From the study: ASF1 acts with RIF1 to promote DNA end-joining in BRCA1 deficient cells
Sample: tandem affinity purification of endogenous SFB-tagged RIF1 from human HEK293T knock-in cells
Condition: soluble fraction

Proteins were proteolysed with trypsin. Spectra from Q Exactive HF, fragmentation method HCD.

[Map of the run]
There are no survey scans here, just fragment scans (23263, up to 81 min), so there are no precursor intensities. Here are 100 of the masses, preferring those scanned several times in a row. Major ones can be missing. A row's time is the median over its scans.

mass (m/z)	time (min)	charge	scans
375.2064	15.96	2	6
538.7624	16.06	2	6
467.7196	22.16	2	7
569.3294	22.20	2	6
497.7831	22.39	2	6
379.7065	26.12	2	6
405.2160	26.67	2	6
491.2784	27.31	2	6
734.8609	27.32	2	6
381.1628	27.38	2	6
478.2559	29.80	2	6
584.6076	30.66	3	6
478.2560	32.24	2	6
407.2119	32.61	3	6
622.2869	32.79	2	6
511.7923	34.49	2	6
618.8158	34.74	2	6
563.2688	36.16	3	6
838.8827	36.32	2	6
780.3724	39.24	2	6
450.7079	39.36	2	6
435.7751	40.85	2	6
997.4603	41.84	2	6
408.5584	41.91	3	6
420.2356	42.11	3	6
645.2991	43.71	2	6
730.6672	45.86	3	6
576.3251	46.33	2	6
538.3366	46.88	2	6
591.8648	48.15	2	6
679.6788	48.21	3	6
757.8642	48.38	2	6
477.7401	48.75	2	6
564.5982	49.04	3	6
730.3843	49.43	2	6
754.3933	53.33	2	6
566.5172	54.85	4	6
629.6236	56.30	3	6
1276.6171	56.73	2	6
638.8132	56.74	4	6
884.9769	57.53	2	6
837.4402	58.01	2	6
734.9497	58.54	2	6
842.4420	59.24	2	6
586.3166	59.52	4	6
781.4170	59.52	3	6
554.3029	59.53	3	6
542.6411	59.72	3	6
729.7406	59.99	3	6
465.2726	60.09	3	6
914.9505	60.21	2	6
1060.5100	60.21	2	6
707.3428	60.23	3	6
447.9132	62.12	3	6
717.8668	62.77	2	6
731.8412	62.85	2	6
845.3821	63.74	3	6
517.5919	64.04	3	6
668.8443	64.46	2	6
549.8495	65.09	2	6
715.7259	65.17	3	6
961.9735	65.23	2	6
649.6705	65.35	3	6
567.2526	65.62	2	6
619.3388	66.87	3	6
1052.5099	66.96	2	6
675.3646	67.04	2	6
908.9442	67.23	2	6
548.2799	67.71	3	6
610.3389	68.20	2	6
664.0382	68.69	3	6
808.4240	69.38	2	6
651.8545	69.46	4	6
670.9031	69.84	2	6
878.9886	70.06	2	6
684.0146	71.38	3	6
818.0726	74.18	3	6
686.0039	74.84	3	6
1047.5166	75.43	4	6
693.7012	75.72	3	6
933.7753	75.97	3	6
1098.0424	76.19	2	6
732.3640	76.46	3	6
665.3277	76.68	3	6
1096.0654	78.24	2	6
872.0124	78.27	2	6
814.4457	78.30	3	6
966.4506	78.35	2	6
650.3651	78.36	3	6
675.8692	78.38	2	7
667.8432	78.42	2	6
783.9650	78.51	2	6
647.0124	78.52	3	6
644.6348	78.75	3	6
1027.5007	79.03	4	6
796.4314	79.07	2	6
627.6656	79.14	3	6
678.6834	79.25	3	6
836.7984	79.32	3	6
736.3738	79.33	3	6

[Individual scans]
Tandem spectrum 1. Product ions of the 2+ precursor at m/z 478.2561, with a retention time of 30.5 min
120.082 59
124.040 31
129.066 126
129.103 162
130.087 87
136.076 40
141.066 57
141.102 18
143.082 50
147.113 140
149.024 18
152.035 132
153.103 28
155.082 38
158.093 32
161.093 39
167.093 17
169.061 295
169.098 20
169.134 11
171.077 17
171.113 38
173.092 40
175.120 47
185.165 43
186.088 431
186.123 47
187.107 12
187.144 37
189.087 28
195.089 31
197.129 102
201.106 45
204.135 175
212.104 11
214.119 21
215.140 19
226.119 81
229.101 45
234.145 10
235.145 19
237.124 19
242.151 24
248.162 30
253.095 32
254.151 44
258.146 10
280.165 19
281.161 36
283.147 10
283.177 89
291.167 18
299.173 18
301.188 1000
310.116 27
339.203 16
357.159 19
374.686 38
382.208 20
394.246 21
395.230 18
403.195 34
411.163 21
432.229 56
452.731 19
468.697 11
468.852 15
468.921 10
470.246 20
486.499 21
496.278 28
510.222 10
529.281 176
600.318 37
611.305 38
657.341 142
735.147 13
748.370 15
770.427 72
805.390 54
Fragment ions: 147.113: y1, 204.135: y2, 301.188: y3, 432.229: y4, 529.281: y5, 600.318: y6, 657.341: y7, 770.427: y8, 186.088: b2, 299.173: b3, 129.103: y1-H2O, 130.087: y1-NH3, 186.123: y2-H2O, 187.107: y2-NH3, 283.177: y3-H2O, 169.061: b2-NH3, 281.161: b3-H2O, 158.093: a2, 129.066: GA internal, 141.102: AP-CO internal, 155.082: PG internal, 169.098: AP internal, 171.113: IG internal, 201.106: PM-CO internal, 226.119: GAP internal, 229.101: PM internal, 242.151: QI internal, 339.203: IGAP internal, 357.159: GAPM internal
First choice: GQIGAPMPGK
Chance of being right: 0.99
Runners-up: none
From: Pyruvate carboxylase, mitochondrial (PC, P11498)

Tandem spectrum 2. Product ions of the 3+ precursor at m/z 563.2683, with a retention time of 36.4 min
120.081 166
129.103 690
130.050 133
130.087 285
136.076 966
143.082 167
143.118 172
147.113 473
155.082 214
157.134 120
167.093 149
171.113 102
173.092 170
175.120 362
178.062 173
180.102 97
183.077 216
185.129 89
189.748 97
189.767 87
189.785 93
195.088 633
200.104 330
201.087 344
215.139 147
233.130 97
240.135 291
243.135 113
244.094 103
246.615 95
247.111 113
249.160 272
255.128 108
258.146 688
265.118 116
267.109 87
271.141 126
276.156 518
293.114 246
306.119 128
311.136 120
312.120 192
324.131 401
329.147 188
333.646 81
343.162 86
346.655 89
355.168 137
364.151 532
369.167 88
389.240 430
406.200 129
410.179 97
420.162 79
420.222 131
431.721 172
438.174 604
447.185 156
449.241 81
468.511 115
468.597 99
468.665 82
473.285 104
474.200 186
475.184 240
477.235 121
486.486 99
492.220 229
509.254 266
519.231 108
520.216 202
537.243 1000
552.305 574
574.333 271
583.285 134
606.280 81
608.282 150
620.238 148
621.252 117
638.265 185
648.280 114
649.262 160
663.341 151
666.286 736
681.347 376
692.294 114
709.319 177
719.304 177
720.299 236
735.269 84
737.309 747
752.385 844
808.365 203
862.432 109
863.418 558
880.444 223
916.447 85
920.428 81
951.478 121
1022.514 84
Fragment ions: 147.113: y1, 276.156: y2, 389.240: y3, 552.305: y4, 681.347: y5, 752.385: y6, 880.444: y7, 951.478: y8, 1022.514: y9, 195.088: b2, 324.131: b3, 438.174: b4, 537.243: b5, 666.286: b6, 333.646: b6++, 369.167: b7++, 808.365: b8, 129.103: y1-H2O, 130.087: y1-NH3, 258.146: y2-H2O, 663.341: y5-H2O, 862.432: y7-H2O, 863.418: y7-NH3, 431.721: y7-H2O++, 306.119: b3-H2O, 420.162: b4-H2O, 519.231: b5-H2O, 520.216: b5-NH3, 648.280: b6-H2O, 649.262: b6-NH3, 720.299: b7-NH3, 167.093: a2, 410.179: a4, 143.082: AA internal, 173.092: EA-CO internal, 183.077: EA-H2O internal, 200.104: AQ internal, 201.087: EA internal, 215.139: IE-CO internal, 243.135: IE internal, 244.094: EN internal, 265.118: EY-CO internal, 267.109: HE internal, 271.141: AAQ internal, 293.114: EY internal, 311.136: QAE-H2O internal, 329.147: QAE internal, 343.162: ENV internal, 364.151: AEY internal, 406.200: EYI internal, 477.235: AEYI internal, 136.076: imm(Y)
First choice: GHENVEAAQAEYIEK
Chance of being right: 0.99
Runners-up: none
From: Propionyl-CoA carboxylase beta chain, mitochondrial (PCCB, P05166)

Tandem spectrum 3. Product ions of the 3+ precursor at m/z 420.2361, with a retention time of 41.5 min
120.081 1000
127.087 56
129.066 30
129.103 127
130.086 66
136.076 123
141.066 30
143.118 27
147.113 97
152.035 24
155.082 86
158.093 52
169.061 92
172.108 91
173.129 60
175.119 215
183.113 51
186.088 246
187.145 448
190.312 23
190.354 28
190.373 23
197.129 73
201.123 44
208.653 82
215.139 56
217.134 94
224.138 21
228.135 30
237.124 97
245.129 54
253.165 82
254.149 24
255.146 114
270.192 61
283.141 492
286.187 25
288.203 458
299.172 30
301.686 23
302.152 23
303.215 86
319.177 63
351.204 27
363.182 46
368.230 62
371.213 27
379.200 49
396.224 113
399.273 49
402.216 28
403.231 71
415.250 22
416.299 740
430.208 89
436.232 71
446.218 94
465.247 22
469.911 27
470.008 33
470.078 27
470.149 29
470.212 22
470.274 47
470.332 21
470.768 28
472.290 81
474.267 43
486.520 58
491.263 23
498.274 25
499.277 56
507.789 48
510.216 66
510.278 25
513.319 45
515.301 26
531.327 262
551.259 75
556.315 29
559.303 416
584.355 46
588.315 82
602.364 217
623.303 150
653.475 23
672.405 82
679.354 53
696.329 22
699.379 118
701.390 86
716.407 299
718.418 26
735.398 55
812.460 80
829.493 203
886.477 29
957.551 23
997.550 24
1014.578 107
Fragment ions: 147.113: y1, 303.215: y2, 416.299: y3, 208.653: y3++, 531.327: y4, 602.364: y5, 301.686: y5++, 716.407: y6, 829.493: y7, 415.250: y7++, 957.551: y8, 1014.578: y9, 507.789: y9++, 556.315: y10++, 371.213: y10+++, 245.129: b2, 302.152: b3, 430.208: b4, 129.103: y1-H2O, 130.086: y1-NH3, 286.187: y2-NH3, 399.273: y3-NH3, 513.319: y4-H2O, 584.355: y5-H2O, 699.379: y6-NH3, 812.460: y7-NH3, 470.274: y8-H2O++, 470.768: y8-NH3++, 997.550: y9-NH3, 499.277: y9-NH3++, 217.134: a2, 402.216: a4, 127.087: PG-CO internal, 155.082: PG internal, 158.093: GQ-CO internal, 186.088: GQ internal, 228.135: LN internal, 270.192: LR internal, 283.141: PGQ internal, 299.172: GQL internal, 396.224: PGQL internal, 120.081: imm(F)
First choice: FPGQLNADLRK
Chance of being right: 0.99
Runners-up: none
From: Tubulin beta-4B chain (TUBB4B, P68371) (or a close relative)

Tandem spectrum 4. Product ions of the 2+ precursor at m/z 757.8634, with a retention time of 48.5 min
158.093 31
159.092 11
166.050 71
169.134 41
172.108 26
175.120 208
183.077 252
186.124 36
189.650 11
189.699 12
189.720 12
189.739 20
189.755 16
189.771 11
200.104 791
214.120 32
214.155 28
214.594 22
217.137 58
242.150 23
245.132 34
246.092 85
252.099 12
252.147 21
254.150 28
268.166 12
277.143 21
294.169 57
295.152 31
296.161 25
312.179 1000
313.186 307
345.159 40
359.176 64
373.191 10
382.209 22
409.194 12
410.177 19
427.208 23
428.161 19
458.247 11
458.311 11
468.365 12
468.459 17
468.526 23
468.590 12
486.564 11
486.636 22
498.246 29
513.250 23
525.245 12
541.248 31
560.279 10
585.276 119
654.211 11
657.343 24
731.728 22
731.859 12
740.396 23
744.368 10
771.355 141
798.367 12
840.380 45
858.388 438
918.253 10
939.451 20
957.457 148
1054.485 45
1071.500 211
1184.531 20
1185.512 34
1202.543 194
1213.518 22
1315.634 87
Fragment ions: 175.120: y1, 312.179: y2, 427.208: y3, 498.246: y4, 585.276: y5, 771.355: y6, 858.388: y7, 957.457: y8, 1071.500: y9, 1202.543: y10, 1315.634: y11, 200.104: b2, 313.186: b3, 657.343: b6, 744.368: b7, 158.093: y1-NH3, 294.169: y2-H2O, 295.152: y2-NH3, 409.194: y3-H2O, 410.177: y3-NH3, 840.380: y7-H2O, 939.451: y8-H2O, 1184.531: y10-H2O, 183.077: b2-NH3, 296.161: b3-NH3, 541.248: b5-NH3, 172.108: a2, 186.124: NV-CO internal, 214.120: NV internal, 214.155: QI-CO internal, 217.137: IM-CO internal, 242.150: QI internal, 245.132: IM internal, 246.092: MN internal, 345.159: MNV internal, 359.176: IMN internal, 373.191: QIM internal, 458.247: IMNV internal, 159.092: imm(W)
First choice: AQIMNVSWSADHR
Chance of being right: 0.99
Runners-up: none
From: Lipoamide acyltransferase component of branched-chain alpha-keto acid dehydrogenase complex, mitochondrial (DBT, P11182)

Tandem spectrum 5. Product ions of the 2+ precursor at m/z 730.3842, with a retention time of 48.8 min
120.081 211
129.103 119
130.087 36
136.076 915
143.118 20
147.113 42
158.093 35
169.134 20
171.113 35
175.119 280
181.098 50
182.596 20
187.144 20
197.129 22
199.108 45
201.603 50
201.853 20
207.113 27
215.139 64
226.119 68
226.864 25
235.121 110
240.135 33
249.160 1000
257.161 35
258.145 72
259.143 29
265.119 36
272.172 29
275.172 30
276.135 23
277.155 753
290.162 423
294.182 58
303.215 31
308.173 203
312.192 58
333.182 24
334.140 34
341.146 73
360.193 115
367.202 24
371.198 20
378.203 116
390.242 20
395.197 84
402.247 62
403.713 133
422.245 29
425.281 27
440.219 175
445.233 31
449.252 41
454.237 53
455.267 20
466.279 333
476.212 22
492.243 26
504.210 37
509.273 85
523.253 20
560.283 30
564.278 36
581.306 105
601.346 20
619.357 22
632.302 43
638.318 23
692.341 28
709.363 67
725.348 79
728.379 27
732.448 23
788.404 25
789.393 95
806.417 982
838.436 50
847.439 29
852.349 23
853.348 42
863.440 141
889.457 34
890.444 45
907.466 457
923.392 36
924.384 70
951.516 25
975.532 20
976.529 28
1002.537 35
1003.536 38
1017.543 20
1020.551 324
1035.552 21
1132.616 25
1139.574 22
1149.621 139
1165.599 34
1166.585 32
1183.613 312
Fragment ions: 175.119: y1, 303.215: y2, 466.279: y3, 581.306: y4, 709.363: y5, 806.417: y6, 403.713: y6++, 907.466: y7, 454.237: y7++, 1020.551: y8, 1183.613: y9, 277.155: b2, 440.219: b3, 158.093: y1-NH3, 449.252: y3-NH3, 564.278: y4-NH3, 692.341: y5-NH3, 788.404: y6-H2O, 789.393: y6-NH3, 395.197: y6-NH3++, 889.457: y7-H2O, 890.444: y7-NH3, 445.233: y7-H2O++, 1002.537: y8-H2O, 1165.599: y9-H2O, 1166.585: y9-NH3, 259.143: b2-H2O, 249.160: a2, 181.098: TP-H2O internal, 187.144: LT-CO internal, 197.129: LT-H2O internal, 199.108: TP internal, 215.139: LT internal, 226.119: PQ internal, 294.182: LTP-H2O internal, 312.192: LTP internal, 341.146: PQD internal, 360.193: YLT-H2O internal, 378.203: YLT internal, 390.242: LYL internal, 504.210: PQDY internal, 632.302: PQDYK internal, 136.076: imm(Y), 1003.536: y8-H2O isotope
First choice: YLYLTPQDYKR
Chance of being right: 0.99
Runners-up: none
From: Acetyl-CoA carboxylase 1 (ACACA, Q13085)
Probable co-eluting peptide: GIHPTIISESFQK [z=2] - 147.113: y1, 171.113: b2, 275.172: y2, 308.173: b3, 509.273: y4, 619.357: b6, 638.318: y5, 725.348: y6, 838.436: y7, 951.516: y8, 1035.552: b10, 1149.621: y10

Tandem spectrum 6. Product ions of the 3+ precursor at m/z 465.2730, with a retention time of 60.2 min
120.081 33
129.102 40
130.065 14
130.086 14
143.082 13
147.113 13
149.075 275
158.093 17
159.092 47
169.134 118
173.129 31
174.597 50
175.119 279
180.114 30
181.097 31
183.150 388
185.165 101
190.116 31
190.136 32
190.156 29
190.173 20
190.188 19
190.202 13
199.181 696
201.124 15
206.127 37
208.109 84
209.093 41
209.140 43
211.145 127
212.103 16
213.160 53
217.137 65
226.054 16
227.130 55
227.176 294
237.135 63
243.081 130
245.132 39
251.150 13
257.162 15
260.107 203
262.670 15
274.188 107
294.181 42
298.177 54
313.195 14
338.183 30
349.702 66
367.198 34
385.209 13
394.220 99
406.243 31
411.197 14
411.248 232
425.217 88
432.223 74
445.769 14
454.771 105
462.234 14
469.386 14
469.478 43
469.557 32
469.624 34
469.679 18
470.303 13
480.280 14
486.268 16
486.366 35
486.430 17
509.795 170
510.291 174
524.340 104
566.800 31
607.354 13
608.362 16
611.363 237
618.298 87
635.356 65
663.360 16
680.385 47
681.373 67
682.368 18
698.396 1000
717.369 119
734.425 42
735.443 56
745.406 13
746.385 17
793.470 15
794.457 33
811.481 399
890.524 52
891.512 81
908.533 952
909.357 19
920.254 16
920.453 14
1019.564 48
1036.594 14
Fragment ions: 175.119: y1, 274.188: y2, 411.248: y3, 206.127: y3++, 262.670: y4++, 611.363: y5, 698.396: y6, 349.702: y6++, 811.481: y7, 406.243: y7++, 908.533: y8, 454.771: y8++, 1036.594: y9, 227.176: b2, 158.093: y1-NH3, 257.162: y2-NH3, 394.220: y3-NH3, 680.385: y6-H2O, 681.373: y6-NH3, 793.470: y7-H2O, 794.457: y7-NH3, 890.524: y8-H2O, 891.512: y8-NH3, 445.769: y8-H2O++, 1019.564: y9-NH3, 509.795: y9-H2O++, 510.291: y9-NH3++, 199.181: a2, 173.129: LS-CO internal, 183.150: PL-CO internal, 201.124: LS internal, 209.140: HV-CO internal, 211.145: PL internal, 217.137: LM-CO internal, 237.135: HV internal, 245.132: LM internal, 251.150: IH internal, 260.107: MQ internal, 298.177: PLS internal, 338.183: SIH internal, 385.209: PLSS internal, 425.217: SSIH internal, 635.356: PLSSIH internal
First choice: LLMQPLSSIHVR
Chance of being right: 0.99
Runners-up: none
From: Telomere-associated protein RIF1 (RIF1, Q5UIP0)

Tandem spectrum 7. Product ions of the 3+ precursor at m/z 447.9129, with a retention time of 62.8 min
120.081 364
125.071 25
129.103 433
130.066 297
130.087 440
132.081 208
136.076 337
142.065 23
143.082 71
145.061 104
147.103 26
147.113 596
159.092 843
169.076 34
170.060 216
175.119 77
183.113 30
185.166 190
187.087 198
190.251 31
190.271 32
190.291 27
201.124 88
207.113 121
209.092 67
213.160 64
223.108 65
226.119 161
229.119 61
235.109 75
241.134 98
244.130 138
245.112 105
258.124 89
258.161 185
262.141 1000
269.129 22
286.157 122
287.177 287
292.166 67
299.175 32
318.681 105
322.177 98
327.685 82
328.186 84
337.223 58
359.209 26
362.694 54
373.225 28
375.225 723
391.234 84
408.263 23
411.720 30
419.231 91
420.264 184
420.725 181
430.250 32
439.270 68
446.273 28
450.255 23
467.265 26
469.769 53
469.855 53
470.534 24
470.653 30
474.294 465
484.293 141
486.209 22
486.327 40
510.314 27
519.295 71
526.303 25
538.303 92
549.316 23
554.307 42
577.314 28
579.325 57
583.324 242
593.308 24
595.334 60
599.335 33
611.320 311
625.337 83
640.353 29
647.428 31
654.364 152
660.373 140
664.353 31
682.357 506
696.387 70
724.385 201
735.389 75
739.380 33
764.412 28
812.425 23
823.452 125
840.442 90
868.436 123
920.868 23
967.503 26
Fragment ions: 147.113: y1, 375.225: y3, 474.294: y4, 868.436: b7, 967.503: b8, 129.103: y1-H2O, 130.087: y1-NH3, 286.157: y5-H2O++, 840.442: a7, 328.186: VEV internal
First choice: KVM[+15.9949]HLQDVEVK
Chance of being right: 0.85
Runners-up: none
From: E3 ubiquitin-protein ligase TRIM4 (TRIM4, Q9C037)

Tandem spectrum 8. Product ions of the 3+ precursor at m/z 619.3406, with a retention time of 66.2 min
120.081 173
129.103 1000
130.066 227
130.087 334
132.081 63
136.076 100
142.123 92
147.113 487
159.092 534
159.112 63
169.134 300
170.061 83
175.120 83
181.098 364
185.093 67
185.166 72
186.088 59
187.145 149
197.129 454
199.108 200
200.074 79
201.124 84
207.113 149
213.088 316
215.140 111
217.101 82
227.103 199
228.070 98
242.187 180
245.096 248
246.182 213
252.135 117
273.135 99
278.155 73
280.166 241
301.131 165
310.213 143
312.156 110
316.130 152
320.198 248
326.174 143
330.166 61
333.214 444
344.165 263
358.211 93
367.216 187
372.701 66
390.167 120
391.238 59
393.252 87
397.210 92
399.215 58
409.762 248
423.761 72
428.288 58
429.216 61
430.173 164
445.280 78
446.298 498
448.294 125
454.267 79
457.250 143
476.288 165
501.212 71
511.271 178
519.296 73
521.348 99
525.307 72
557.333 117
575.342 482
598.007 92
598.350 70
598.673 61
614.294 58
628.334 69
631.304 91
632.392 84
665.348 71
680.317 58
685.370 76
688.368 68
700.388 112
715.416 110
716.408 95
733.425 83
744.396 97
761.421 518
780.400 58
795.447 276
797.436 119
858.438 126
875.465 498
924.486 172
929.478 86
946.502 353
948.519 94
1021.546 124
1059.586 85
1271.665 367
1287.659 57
Fragment ions: 147.113: y1, 246.182: y2, 333.214: y3, 446.298: y4, 575.342: y5, 761.421: y6, 875.465: y7, 946.502: y8, 1059.586: y9, 1271.665: y11, 700.388: y12++, 245.096: b2, 344.165: b3, 457.250: b4, 399.215: b7++, 129.103: y1-H2O, 130.087: y1-NH3, 428.288: y4-H2O, 215.140: y4-NH3++, 557.333: y5-H2O, 744.396: y6-NH3, 372.701: y6-NH3++, 858.438: y7-NH3, 929.478: y8-NH3, 181.098: b2-CH4SO, 280.166: b3-CH4SO, 393.252: b4-CH4SO, 521.348: b5-CH4SO, 733.425: b7-CH4SO, 780.400: b7-NH3, 217.101: a2, 598.007: precursor-CH4SO+++, 310.213: PVI internal, 312.156: ELS-H2O internal, 326.174: PDI internal, 330.166: ELS internal, 397.210: PDIA internal, 429.216: WEL internal, 430.173: NWE internal, 454.267: IKPD internal, 501.212: ANWE internal, 159.092: imm(W)
First choice: M[+15.9949]PVIKPDIANWELSVK
Chance of being right: 0.99
Runners-up: none
From: Propionyl-CoA carboxylase alpha chain, mitochondrial (PCCA, P05165)

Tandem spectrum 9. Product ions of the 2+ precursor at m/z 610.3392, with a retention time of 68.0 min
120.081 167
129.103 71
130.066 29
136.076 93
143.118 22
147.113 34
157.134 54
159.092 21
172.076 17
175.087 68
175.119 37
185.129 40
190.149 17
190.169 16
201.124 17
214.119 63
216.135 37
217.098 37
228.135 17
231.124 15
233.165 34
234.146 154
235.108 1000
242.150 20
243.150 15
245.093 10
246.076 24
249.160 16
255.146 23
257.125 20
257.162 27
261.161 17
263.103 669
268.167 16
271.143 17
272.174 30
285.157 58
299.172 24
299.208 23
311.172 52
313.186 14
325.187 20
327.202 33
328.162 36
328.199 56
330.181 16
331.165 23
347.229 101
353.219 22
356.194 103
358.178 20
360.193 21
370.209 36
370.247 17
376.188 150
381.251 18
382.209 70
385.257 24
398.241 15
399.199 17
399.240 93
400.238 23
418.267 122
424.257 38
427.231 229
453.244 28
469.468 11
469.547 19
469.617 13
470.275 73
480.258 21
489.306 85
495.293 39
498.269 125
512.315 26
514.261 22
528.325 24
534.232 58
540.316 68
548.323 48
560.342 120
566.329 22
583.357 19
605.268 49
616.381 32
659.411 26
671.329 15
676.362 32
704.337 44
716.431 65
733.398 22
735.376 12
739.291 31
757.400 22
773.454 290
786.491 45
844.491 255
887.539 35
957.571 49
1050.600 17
Fragment ions: 147.113: y1, 234.146: y2, 347.229: y3, 418.267: y4, 489.306: y5, 560.342: y6, 659.411: y7, 716.431: y8, 773.454: y9, 844.491: y10, 957.571: y11, 263.103: b2, 376.188: b3, 129.103: y1-H2O, 216.135: y2-H2O, 245.093: b2-H2O, 358.178: b3-H2O, 235.108: a2, 157.134: LA-CO internal, 185.129: LA internal, 201.124: IS internal, 214.119: GGV internal, 228.135: GVA internal, 233.165: FL-CO internal, 242.150: LAG internal, 261.161: FL internal, 285.157: AGGV internal, 299.172: LAGG internal, 313.186: VAAA internal, 327.202: AAAI internal, 120.081: imm(F)
First choice: DFLAGGVAAAISK
Chance of being right: 0.99
Runners-up: none
From: ADP/ATP translocase 2 (SLC25A5, P05141)

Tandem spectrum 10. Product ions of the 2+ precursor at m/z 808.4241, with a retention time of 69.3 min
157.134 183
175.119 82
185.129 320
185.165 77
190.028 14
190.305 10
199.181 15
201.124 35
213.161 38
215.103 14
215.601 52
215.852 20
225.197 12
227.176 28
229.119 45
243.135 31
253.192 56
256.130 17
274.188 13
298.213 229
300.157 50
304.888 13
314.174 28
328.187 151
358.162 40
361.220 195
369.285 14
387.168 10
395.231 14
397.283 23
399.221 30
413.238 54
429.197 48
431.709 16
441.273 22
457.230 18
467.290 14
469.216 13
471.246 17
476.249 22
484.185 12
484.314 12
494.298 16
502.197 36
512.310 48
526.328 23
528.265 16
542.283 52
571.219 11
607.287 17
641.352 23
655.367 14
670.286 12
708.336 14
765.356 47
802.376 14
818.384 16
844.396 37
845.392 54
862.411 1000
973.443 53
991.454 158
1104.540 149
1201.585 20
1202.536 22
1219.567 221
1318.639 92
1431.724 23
Fragment ions: 175.119: y1, 274.188: y2, 361.220: y3, 476.249: y4, 607.287: y5, 708.336: y6, 765.356: y7, 862.411: y8, 431.709: y8++, 991.454: y9, 1104.540: y10, 1219.567: y11, 1318.639: y12, 1431.724: y13, 185.129: b2, 298.213: b3, 397.283: b4, 512.310: b5, 844.396: y8-H2O, 845.392: y8-NH3, 973.443: y9-H2O, 1202.536: y11-NH3, 494.298: b5-H2O, 157.134: a2, 369.285: a4, 484.314: a5, 185.165: LV-CO internal, 199.181: IL-CO internal, 201.124: DL-CO internal, 213.161: LV internal, 215.103: VD internal, 227.176: IL internal, 229.119: DL internal, 243.135: LE internal, 256.130: PGT internal, 328.187: LVD internal, 358.162: DLE internal, 387.168: PGTM internal, 441.273: ILVD internal, 457.230: VDLE internal, 502.197: PGTMD internal
First choice: AILVDLEPGTMDSVR
Chance of being right: 0.99
Runners-up: none
From: Tubulin beta chain (TUBB, P07437) (or a close relative)

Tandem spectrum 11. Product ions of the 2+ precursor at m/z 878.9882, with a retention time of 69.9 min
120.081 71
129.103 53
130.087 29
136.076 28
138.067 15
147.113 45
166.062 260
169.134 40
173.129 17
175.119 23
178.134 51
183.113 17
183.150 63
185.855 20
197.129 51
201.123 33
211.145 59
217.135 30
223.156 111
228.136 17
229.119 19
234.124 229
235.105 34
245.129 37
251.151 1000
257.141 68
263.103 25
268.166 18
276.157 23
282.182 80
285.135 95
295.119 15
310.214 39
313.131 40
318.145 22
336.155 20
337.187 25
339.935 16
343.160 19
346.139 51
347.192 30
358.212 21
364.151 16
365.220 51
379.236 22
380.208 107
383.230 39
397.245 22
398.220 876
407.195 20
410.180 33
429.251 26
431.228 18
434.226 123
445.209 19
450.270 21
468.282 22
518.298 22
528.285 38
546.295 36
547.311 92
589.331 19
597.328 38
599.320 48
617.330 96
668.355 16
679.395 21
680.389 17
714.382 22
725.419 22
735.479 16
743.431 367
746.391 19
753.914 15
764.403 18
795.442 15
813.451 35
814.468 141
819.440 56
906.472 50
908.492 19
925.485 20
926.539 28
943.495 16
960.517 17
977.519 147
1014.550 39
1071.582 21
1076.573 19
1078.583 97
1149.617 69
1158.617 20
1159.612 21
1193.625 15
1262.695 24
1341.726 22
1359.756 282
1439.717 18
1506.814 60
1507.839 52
Fragment ions: 147.113: y1, 276.157: y2, 347.192: y3, 434.226: y4, 547.311: y5, 743.431: y7, 814.468: y8, 1078.583: y10, 1149.617: y11, 1262.695: y12, 1359.756: y13, 680.389: y13++, 1506.814: y14, 753.914: y14++, 251.151: b2, 398.220: b3, 679.395: b6, 943.495: b8, 1014.550: b9, 129.103: y1-H2O, 130.087: y1-NH3, 725.419: y7-H2O, 960.517: y9-NH3, 380.208: b3-H2O, 925.485: b8-H2O, 223.156: a2, 169.134: PV-CO internal, 173.129: IS-CO internal, 183.113: IS-H2O internal, 183.150: PL-CO internal, 197.129: PV internal, 201.123: IS internal, 211.145: PL internal, 217.135: FP-CO internal, 245.129: FP internal, 257.141: HF-CO internal, 268.166: APV internal, 282.182: PLA internal, 285.135: HF internal, 310.214: PVI internal, 318.145: ATY-H2O internal, 336.155: ATY internal, 358.212: FPL internal, 383.230: PLAT internal, 397.245: PVIS internal, 407.195: ATYA internal, 429.251: FPLA internal, 431.228: YAPV internal, 468.282: PVISA internal, 546.295: PLATY internal, 597.328: PVISAE internal, 617.330: PLATYA internal, 120.081: imm(F), 136.076: imm(Y)
First choice: IHFPLATYAPVISAEK
Chance of being right: 0.99
Runners-up: none
From: Tubulin alpha-1B chain (TUBA1B, P68363) (or a close relative)

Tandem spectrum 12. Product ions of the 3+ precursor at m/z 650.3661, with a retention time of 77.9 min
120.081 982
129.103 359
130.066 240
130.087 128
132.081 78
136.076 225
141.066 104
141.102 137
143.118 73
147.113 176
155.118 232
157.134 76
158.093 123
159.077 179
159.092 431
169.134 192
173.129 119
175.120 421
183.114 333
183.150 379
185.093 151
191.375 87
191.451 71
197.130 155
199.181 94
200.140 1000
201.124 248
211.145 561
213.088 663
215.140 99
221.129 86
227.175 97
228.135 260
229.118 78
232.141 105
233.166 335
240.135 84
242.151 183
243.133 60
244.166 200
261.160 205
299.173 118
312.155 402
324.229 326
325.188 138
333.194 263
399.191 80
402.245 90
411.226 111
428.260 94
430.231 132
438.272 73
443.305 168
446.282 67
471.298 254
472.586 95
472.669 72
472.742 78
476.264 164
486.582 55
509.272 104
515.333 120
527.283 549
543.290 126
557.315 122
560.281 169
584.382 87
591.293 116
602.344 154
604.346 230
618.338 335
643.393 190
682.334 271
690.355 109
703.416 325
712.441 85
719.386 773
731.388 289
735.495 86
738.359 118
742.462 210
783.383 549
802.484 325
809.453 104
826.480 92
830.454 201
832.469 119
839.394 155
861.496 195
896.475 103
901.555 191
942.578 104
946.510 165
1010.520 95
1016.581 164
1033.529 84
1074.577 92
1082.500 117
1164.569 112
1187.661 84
Fragment ions: 175.120: y1, 232.141: y2, 682.334: y6, 783.383: y7, 896.475: y8, 1010.520: y9, 228.135: b2, 325.188: b3, 438.272: b4, 158.093: y1-NH3, 618.338: y6-CH4SO, 719.386: y7-CH4SO, 832.469: y8-CH4SO, 946.510: y9-CH4SO, 1074.577: y10-CH4SO, 1187.661: y11-CH4SO, 200.140: a2, 324.229: IPL internal, 471.298: PLLF internal, 584.382: PLLFL internal, 712.441: PLLFLQ internal, 120.081: imm(F)
First choice: NIPLLFLQNITGFM[+15.9949]VGR
Chance of being right: 0.90
Runners-up: none
From: Methylcrotonoyl-CoA carboxylase beta chain, mitochondrial (MCCC2, Q9HCC0)

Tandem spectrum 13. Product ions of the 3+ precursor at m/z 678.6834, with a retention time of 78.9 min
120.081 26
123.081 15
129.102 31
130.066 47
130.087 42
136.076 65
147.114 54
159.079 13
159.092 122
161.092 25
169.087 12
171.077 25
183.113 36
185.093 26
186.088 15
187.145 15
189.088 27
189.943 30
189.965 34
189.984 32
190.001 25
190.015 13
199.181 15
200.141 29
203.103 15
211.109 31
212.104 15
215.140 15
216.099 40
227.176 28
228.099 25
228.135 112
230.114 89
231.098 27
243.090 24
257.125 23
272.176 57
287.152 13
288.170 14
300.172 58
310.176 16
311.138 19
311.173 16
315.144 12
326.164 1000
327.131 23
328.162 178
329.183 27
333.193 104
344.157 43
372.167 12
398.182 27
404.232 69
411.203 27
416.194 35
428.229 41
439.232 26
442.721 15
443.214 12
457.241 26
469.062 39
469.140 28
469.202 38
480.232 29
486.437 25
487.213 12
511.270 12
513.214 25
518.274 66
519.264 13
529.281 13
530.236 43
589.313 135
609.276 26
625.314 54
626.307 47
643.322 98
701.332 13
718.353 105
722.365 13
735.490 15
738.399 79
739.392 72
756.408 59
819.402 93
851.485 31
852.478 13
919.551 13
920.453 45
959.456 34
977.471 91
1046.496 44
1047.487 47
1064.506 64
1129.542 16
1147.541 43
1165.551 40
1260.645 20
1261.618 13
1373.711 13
Fragment ions: 147.114: y1, 333.193: y2, 404.232: y3, 518.274: y4, 589.313: y5, 718.353: y6, 819.402: y7, 920.453: y8, 977.471: y9, 1064.506: y10, 1165.551: y11, 228.135: b2, 329.183: b3, 457.241: b4, 643.322: b5, 756.408: b6, 129.102: y1-H2O, 130.087: y1-NH3, 701.332: y6-NH3, 959.456: y9-H2O, 480.232: y9-H2O++, 1046.496: y10-H2O, 1047.487: y10-NH3, 1147.541: y11-H2O, 1261.618: y12-NH3, 1373.711: y13-H2O, 211.109: b2-NH3, 311.173: b3-H2O, 439.232: b4-H2O, 625.314: b5-H2O, 738.399: b6-H2O, 851.485: b7-H2O, 200.141: a2, 159.079: GT internal, 161.092: TS-CO internal, 171.077: TS-H2O internal, 185.093: TT-H2O internal, 186.088: AN internal, 187.145: LT-CO internal, 189.088: TS internal, 199.181: LL-CO internal, 203.103: TT internal, 212.104: TQ-H2O internal, 215.140: LT internal, 216.099: NT internal, 227.176: LL internal, 230.114: TQ internal, 231.098: TE internal, 257.125: ANA internal, 272.176: WL-CO internal, 287.152: QW-CO internal, 300.172: WL internal, 315.144: QW internal, 344.157: NTQ internal, 372.167: NAW internal, 398.182: TQW-H2O internal, 416.194: TQW internal, 428.229: QWL internal, 529.281: TQWL internal, 530.236: NTQW internal, 159.092: imm(W)
First choice: INTQWLLTSGTTEANAWK
Chance of being right: 0.99
Runners-up: none
From: Streptavidin (P22629, Streptomyces avidinii), a common contaminant

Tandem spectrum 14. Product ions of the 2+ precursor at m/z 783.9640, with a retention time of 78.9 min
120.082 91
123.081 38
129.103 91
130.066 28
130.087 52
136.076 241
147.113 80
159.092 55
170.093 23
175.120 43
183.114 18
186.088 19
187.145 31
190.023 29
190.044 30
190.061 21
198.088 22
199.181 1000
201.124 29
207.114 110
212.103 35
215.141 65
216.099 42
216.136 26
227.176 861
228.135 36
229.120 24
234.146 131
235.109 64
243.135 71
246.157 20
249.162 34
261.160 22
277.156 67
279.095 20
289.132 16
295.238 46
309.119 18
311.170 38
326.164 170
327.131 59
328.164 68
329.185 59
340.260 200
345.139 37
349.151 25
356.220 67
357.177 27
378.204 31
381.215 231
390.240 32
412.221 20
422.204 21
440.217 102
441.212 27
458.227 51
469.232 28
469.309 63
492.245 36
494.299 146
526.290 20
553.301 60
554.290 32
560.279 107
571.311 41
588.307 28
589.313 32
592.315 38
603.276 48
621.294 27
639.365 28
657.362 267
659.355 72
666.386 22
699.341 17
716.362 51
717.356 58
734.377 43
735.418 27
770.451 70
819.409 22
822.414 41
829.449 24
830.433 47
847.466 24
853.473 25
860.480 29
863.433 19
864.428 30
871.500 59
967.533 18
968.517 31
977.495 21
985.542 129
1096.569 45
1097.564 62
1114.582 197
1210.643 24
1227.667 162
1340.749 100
Fragment ions: 147.113: y1, 234.146: y2, 381.215: y3, 494.299: y4, 657.362: y5, 770.451: y6, 871.500: y7, 985.542: y8, 1114.582: y9, 1227.667: y10, 1340.749: y11, 227.176: b2, 340.260: b3, 129.103: y1-H2O, 130.087: y1-NH3, 216.136: y2-H2O, 967.533: y8-H2O, 968.517: y8-NH3, 1096.569: y9-H2O, 1097.564: y9-NH3, 1210.643: y10-NH3, 199.181: a2, 187.145: TI-CO internal, 198.088: NT-H2O internal, 207.114: FS-CO internal, 215.141: TI internal, 216.099: NT internal, 235.109: FS internal, 243.135: LE internal, 249.162: IY-CO internal, 261.160: LF internal, 277.156: IY internal, 311.170: NTI-H2O internal, 327.131: ENT-H2O internal, 329.185: NTI internal, 345.139: ENT internal, 356.220: ILE internal, 357.177: LEN internal, 378.204: TIY internal, 390.240: IYL internal, 458.227: LENT internal, 492.245: NTIY internal, 120.082: imm(F), 136.076: imm(Y)
First choice: LIILENTIYLFSK
Chance of being right: 0.99
Runners-up: none
From: Methylcrotonoyl-CoA carboxylase subunit alpha, mitochondrial (MCCC1, Q96RQ3)

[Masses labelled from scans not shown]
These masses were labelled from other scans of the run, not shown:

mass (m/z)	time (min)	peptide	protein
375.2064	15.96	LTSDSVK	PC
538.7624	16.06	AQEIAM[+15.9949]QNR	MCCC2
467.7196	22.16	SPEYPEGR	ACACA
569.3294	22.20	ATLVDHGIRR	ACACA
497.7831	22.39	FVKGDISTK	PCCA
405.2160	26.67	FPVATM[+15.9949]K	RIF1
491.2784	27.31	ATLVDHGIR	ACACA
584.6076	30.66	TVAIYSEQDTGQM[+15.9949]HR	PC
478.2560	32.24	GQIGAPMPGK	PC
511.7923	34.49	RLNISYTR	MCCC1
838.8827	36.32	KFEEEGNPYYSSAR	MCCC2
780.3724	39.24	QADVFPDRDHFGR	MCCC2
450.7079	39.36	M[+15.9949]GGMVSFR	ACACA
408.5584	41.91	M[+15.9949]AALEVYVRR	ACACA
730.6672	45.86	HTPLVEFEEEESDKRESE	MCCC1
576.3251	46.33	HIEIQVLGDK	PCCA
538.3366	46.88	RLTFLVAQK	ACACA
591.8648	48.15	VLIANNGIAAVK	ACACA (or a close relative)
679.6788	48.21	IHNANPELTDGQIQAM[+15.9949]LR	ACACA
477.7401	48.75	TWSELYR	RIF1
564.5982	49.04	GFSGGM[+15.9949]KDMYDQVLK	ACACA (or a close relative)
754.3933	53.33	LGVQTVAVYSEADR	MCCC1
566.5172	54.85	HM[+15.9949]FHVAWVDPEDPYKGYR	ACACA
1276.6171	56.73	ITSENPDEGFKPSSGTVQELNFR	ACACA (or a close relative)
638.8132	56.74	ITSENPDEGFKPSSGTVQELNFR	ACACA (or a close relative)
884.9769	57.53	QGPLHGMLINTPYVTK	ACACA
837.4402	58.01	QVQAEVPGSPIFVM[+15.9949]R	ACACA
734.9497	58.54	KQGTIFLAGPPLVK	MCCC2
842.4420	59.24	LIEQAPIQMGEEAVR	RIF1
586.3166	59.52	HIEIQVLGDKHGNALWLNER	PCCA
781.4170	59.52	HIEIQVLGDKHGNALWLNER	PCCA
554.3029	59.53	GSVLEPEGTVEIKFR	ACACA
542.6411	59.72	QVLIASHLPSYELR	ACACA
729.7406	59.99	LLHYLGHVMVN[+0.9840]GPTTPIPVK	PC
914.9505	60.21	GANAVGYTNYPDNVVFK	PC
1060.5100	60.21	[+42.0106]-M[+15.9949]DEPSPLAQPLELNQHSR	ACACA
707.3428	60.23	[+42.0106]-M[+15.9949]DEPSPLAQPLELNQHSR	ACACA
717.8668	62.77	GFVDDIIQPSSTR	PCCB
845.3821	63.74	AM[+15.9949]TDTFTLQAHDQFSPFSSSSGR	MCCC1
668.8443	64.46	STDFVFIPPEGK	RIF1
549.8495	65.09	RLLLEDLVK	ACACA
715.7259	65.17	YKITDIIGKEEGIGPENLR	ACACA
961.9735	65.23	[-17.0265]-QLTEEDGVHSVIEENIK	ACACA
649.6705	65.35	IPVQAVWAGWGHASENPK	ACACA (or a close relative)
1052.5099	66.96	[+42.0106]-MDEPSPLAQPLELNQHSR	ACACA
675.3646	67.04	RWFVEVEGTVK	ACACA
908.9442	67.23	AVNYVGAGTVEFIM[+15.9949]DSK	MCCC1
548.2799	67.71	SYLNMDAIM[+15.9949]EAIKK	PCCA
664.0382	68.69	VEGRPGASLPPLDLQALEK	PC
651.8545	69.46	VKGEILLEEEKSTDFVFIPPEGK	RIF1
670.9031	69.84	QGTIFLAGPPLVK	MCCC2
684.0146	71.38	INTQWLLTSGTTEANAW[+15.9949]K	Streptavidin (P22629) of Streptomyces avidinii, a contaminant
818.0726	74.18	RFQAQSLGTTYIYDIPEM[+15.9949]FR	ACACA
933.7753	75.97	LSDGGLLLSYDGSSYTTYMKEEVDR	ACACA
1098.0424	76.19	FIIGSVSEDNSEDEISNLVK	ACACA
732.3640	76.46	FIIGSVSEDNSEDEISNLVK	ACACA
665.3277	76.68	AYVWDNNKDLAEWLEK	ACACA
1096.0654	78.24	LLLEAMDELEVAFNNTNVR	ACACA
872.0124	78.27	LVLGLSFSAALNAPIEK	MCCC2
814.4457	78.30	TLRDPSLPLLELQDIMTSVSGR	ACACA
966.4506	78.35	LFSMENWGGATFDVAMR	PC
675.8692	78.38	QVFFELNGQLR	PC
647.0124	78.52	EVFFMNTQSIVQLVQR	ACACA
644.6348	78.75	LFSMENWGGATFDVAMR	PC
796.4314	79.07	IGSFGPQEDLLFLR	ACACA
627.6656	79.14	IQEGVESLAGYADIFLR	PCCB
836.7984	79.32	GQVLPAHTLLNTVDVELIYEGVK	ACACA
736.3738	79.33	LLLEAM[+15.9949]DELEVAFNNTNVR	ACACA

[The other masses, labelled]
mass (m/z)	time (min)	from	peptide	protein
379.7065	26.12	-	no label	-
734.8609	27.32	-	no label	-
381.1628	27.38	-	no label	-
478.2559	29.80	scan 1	GQIGAPMPGK	PC
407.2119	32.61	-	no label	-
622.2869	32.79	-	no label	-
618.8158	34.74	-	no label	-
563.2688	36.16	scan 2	GHENVEAAQAEYIEK	PCCB
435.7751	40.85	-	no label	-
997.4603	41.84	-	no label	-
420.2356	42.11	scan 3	FPGQLNADLRK	TUBB4B (or a close relative)
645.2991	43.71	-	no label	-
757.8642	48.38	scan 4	AQIMNVSWSADHR	DBT
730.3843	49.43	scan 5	YLYLTPQDYKR	ACACA
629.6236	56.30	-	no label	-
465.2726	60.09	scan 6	LLMQPLSSIHVR	RIF1
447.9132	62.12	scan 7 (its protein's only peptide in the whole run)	KVM[+15.9949]HLQDVEVK	TRIM4 (rests on one peptide)
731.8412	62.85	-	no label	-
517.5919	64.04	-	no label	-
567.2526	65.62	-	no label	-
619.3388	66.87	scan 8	M[+15.9949]PVIKPDIANWELSVK	PCCA
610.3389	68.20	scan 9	DFLAGGVAAAISK	SLC25A5
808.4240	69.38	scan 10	AILVDLEPGTMDSVR	TUBB (or a close relative)
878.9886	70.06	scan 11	IHFPLATYAPVISAEK	TUBA1B (or a close relative)
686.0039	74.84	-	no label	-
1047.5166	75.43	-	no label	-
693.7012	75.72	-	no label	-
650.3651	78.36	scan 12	NIPLLFLQNITGFM[+15.9949]VGR	MCCC2
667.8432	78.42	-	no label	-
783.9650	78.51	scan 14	LIILENTIYLFSK	MCCC1
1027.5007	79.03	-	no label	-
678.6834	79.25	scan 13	INTQWLLTSGTTEANAWK	Streptavidin (P22629) of Streptomyces avidinii, a contaminant

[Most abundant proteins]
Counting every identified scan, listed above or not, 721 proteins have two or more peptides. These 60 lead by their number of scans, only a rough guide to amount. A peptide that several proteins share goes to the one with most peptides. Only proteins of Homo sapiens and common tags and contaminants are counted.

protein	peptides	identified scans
Acetyl-CoA carboxylase 1 (ACACA, Q13085)	283	3355
Streptavidin (P22629, Streptomyces avidinii), a common contaminant	30	1085
Pyruvate carboxylase, mitochondrial (PC, P11498)	108	907
Propionyl-CoA carboxylase alpha chain, mitochondrial (PCCA, P05165)	82	796
Telomere-associated protein RIF1 (RIF1, Q5UIP0)	159	723
Methylcrotonoyl-CoA carboxylase subunit alpha, mitochondrial (MCCC1, Q96RQ3)	45	512
Methylcrotonoyl-CoA carboxylase beta chain, mitochondrial (MCCC2, Q9HCC0)	51	504
Propionyl-CoA carboxylase beta chain, mitochondrial (PCCB, P05166)	42	428
Lipoamide acyltransferase component of branched-chain alpha-keto acid dehydrogenase complex, mitochondrial (DBT, P11182)	34	266
Acetyl-CoA carboxylase 2 (ACACB, O00763)	82	208
Tubulin beta-4B chain (TUBB4B, P68371)	26	175
Elongation factor 1-alpha 1 (EEF1A1, P68104) (or a close relative)	29	121
Poly [ADP-ribose] polymerase 1 (PARP1, P09874)	51	109
Elongation factor Tu, mitochondrial (TUFM, P49411)	27	107
Tubulin alpha-1B chain (TUBA1B, P68363) (or a close relative)	20	95
Heat shock 70 kDa protein 1A (HSPA1A, P0DMV8)	35	91
ADP/ATP translocase 2 (SLC25A5, P05141)	23	78
Heat shock cognate 71 kDa protein (HSPA8, P11142)	26	70
DNA-dependent protein kinase catalytic subunit (PRKDC, P78527)	63	68
C-1-tetrahydrofolate synthase, cytoplasmic (MTHFD1, P11586)	35	61
Serine/threonine-protein kinase tousled-like 2 (TLK2, Q86UE8)	28	58
Actin, cytoplasmic 2 (ACTG1, P63261) (or a close relative)	19	56
Heterogeneous nuclear ribonucleoprotein M (HNRNPM, P52272)	34	54
60 kDa heat shock protein, mitochondrial (HSPD1, P10809)	29	54
Plectin (PLEC, Q15149)	46	46
Elongation factor 2 (EEF2, P13639)	26	46
Heat shock protein HSP 90-beta (HSP90AB1, P08238)	27	44
Tubulin beta chain (TUBB, P07437)	4	44
Histone H4 (H4C1, P62805)	13	43
Vimentin (VIM, P08670)	30	42
Multifunctional protein CAD (CAD, P27708)	31	41
ATP synthase F(1) complex subunit alpha, mitochondrial (ATP5F1A, P25705)	24	41
Small ribosomal subunit protein uS3 (RPS3, P23396)	23	41
Solute carrier family 25 member 3 (SLC25A3, Q00325)	16	41
Non-POU domain-containing octamer-binding protein (NONO, Q15233)	23	40
Histone H1.2 (H1-2, P16403)	16	39
Filamin-A (FLNA, P21333)	35	38
X-ray repair cross-complementing protein 6 (XRCC6, P12956)	19	35
Peroxiredoxin-1 (PRDX1, Q06830)	18	33
DNA replication licensing factor MCM3 (MCM3, P25205)	25	31
Small ribosomal subunit protein eS4, X isoform (RPS4X, P62701)	12	31
Desmoplakin (DSP, P15924)	29	30
Endoplasmic reticulum chaperone BiP (HSPA5, P11021)	22	30
T-complex protein 1 subunit alpha (TCP1, P17987)	17	30
Stress-70 protein, mitochondrial (HSPA9, P38646)	23	29
DNA replication licensing factor MCM7 (MCM7, P33993)	17	29
ATPase family AAA domain-containing protein 3A (ATAD3A, Q9NVI7)	23	28
Splicing factor, proline- and glutamine-rich (SFPQ, P23246)	18	28
Serine/threonine-protein phosphatase PP1-alpha catalytic subunit (PPP1CA, P62136)	11	27
Histone H2A type 1-C (H2AC6, Q93077) (or a close relative)	8	27
Nucleolin (NCL, P19338)	23	26
T-complex protein 1 subunit epsilon (CCT5, P48643)	20	26
Leucine-rich PPR motif-containing protein, mitochondrial (LRPPRC, P42704)	22	25
Heterogeneous nuclear ribonucleoprotein U (HNRNPU, Q00839)	19	25
X-ray repair cross-complementing protein 5 (XRCC5, P13010)	18	25
Cytoplasmic dynein 1 heavy chain 1 (DYNC1H1, Q14204)	24	24
Insulin receptor substrate 4 (IRS4, O14654)	21	24
Heterogeneous nuclear ribonucleoprotein A1 (HNRNPA1, P09651)	18	24
Isoleucine--tRNA ligase, mitochondrial (IARS2, Q9NSE4)	17	24
2-oxoisovalerate dehydrogenase subunit alpha, mitochondrial (BCKDHA, P12694)	16	24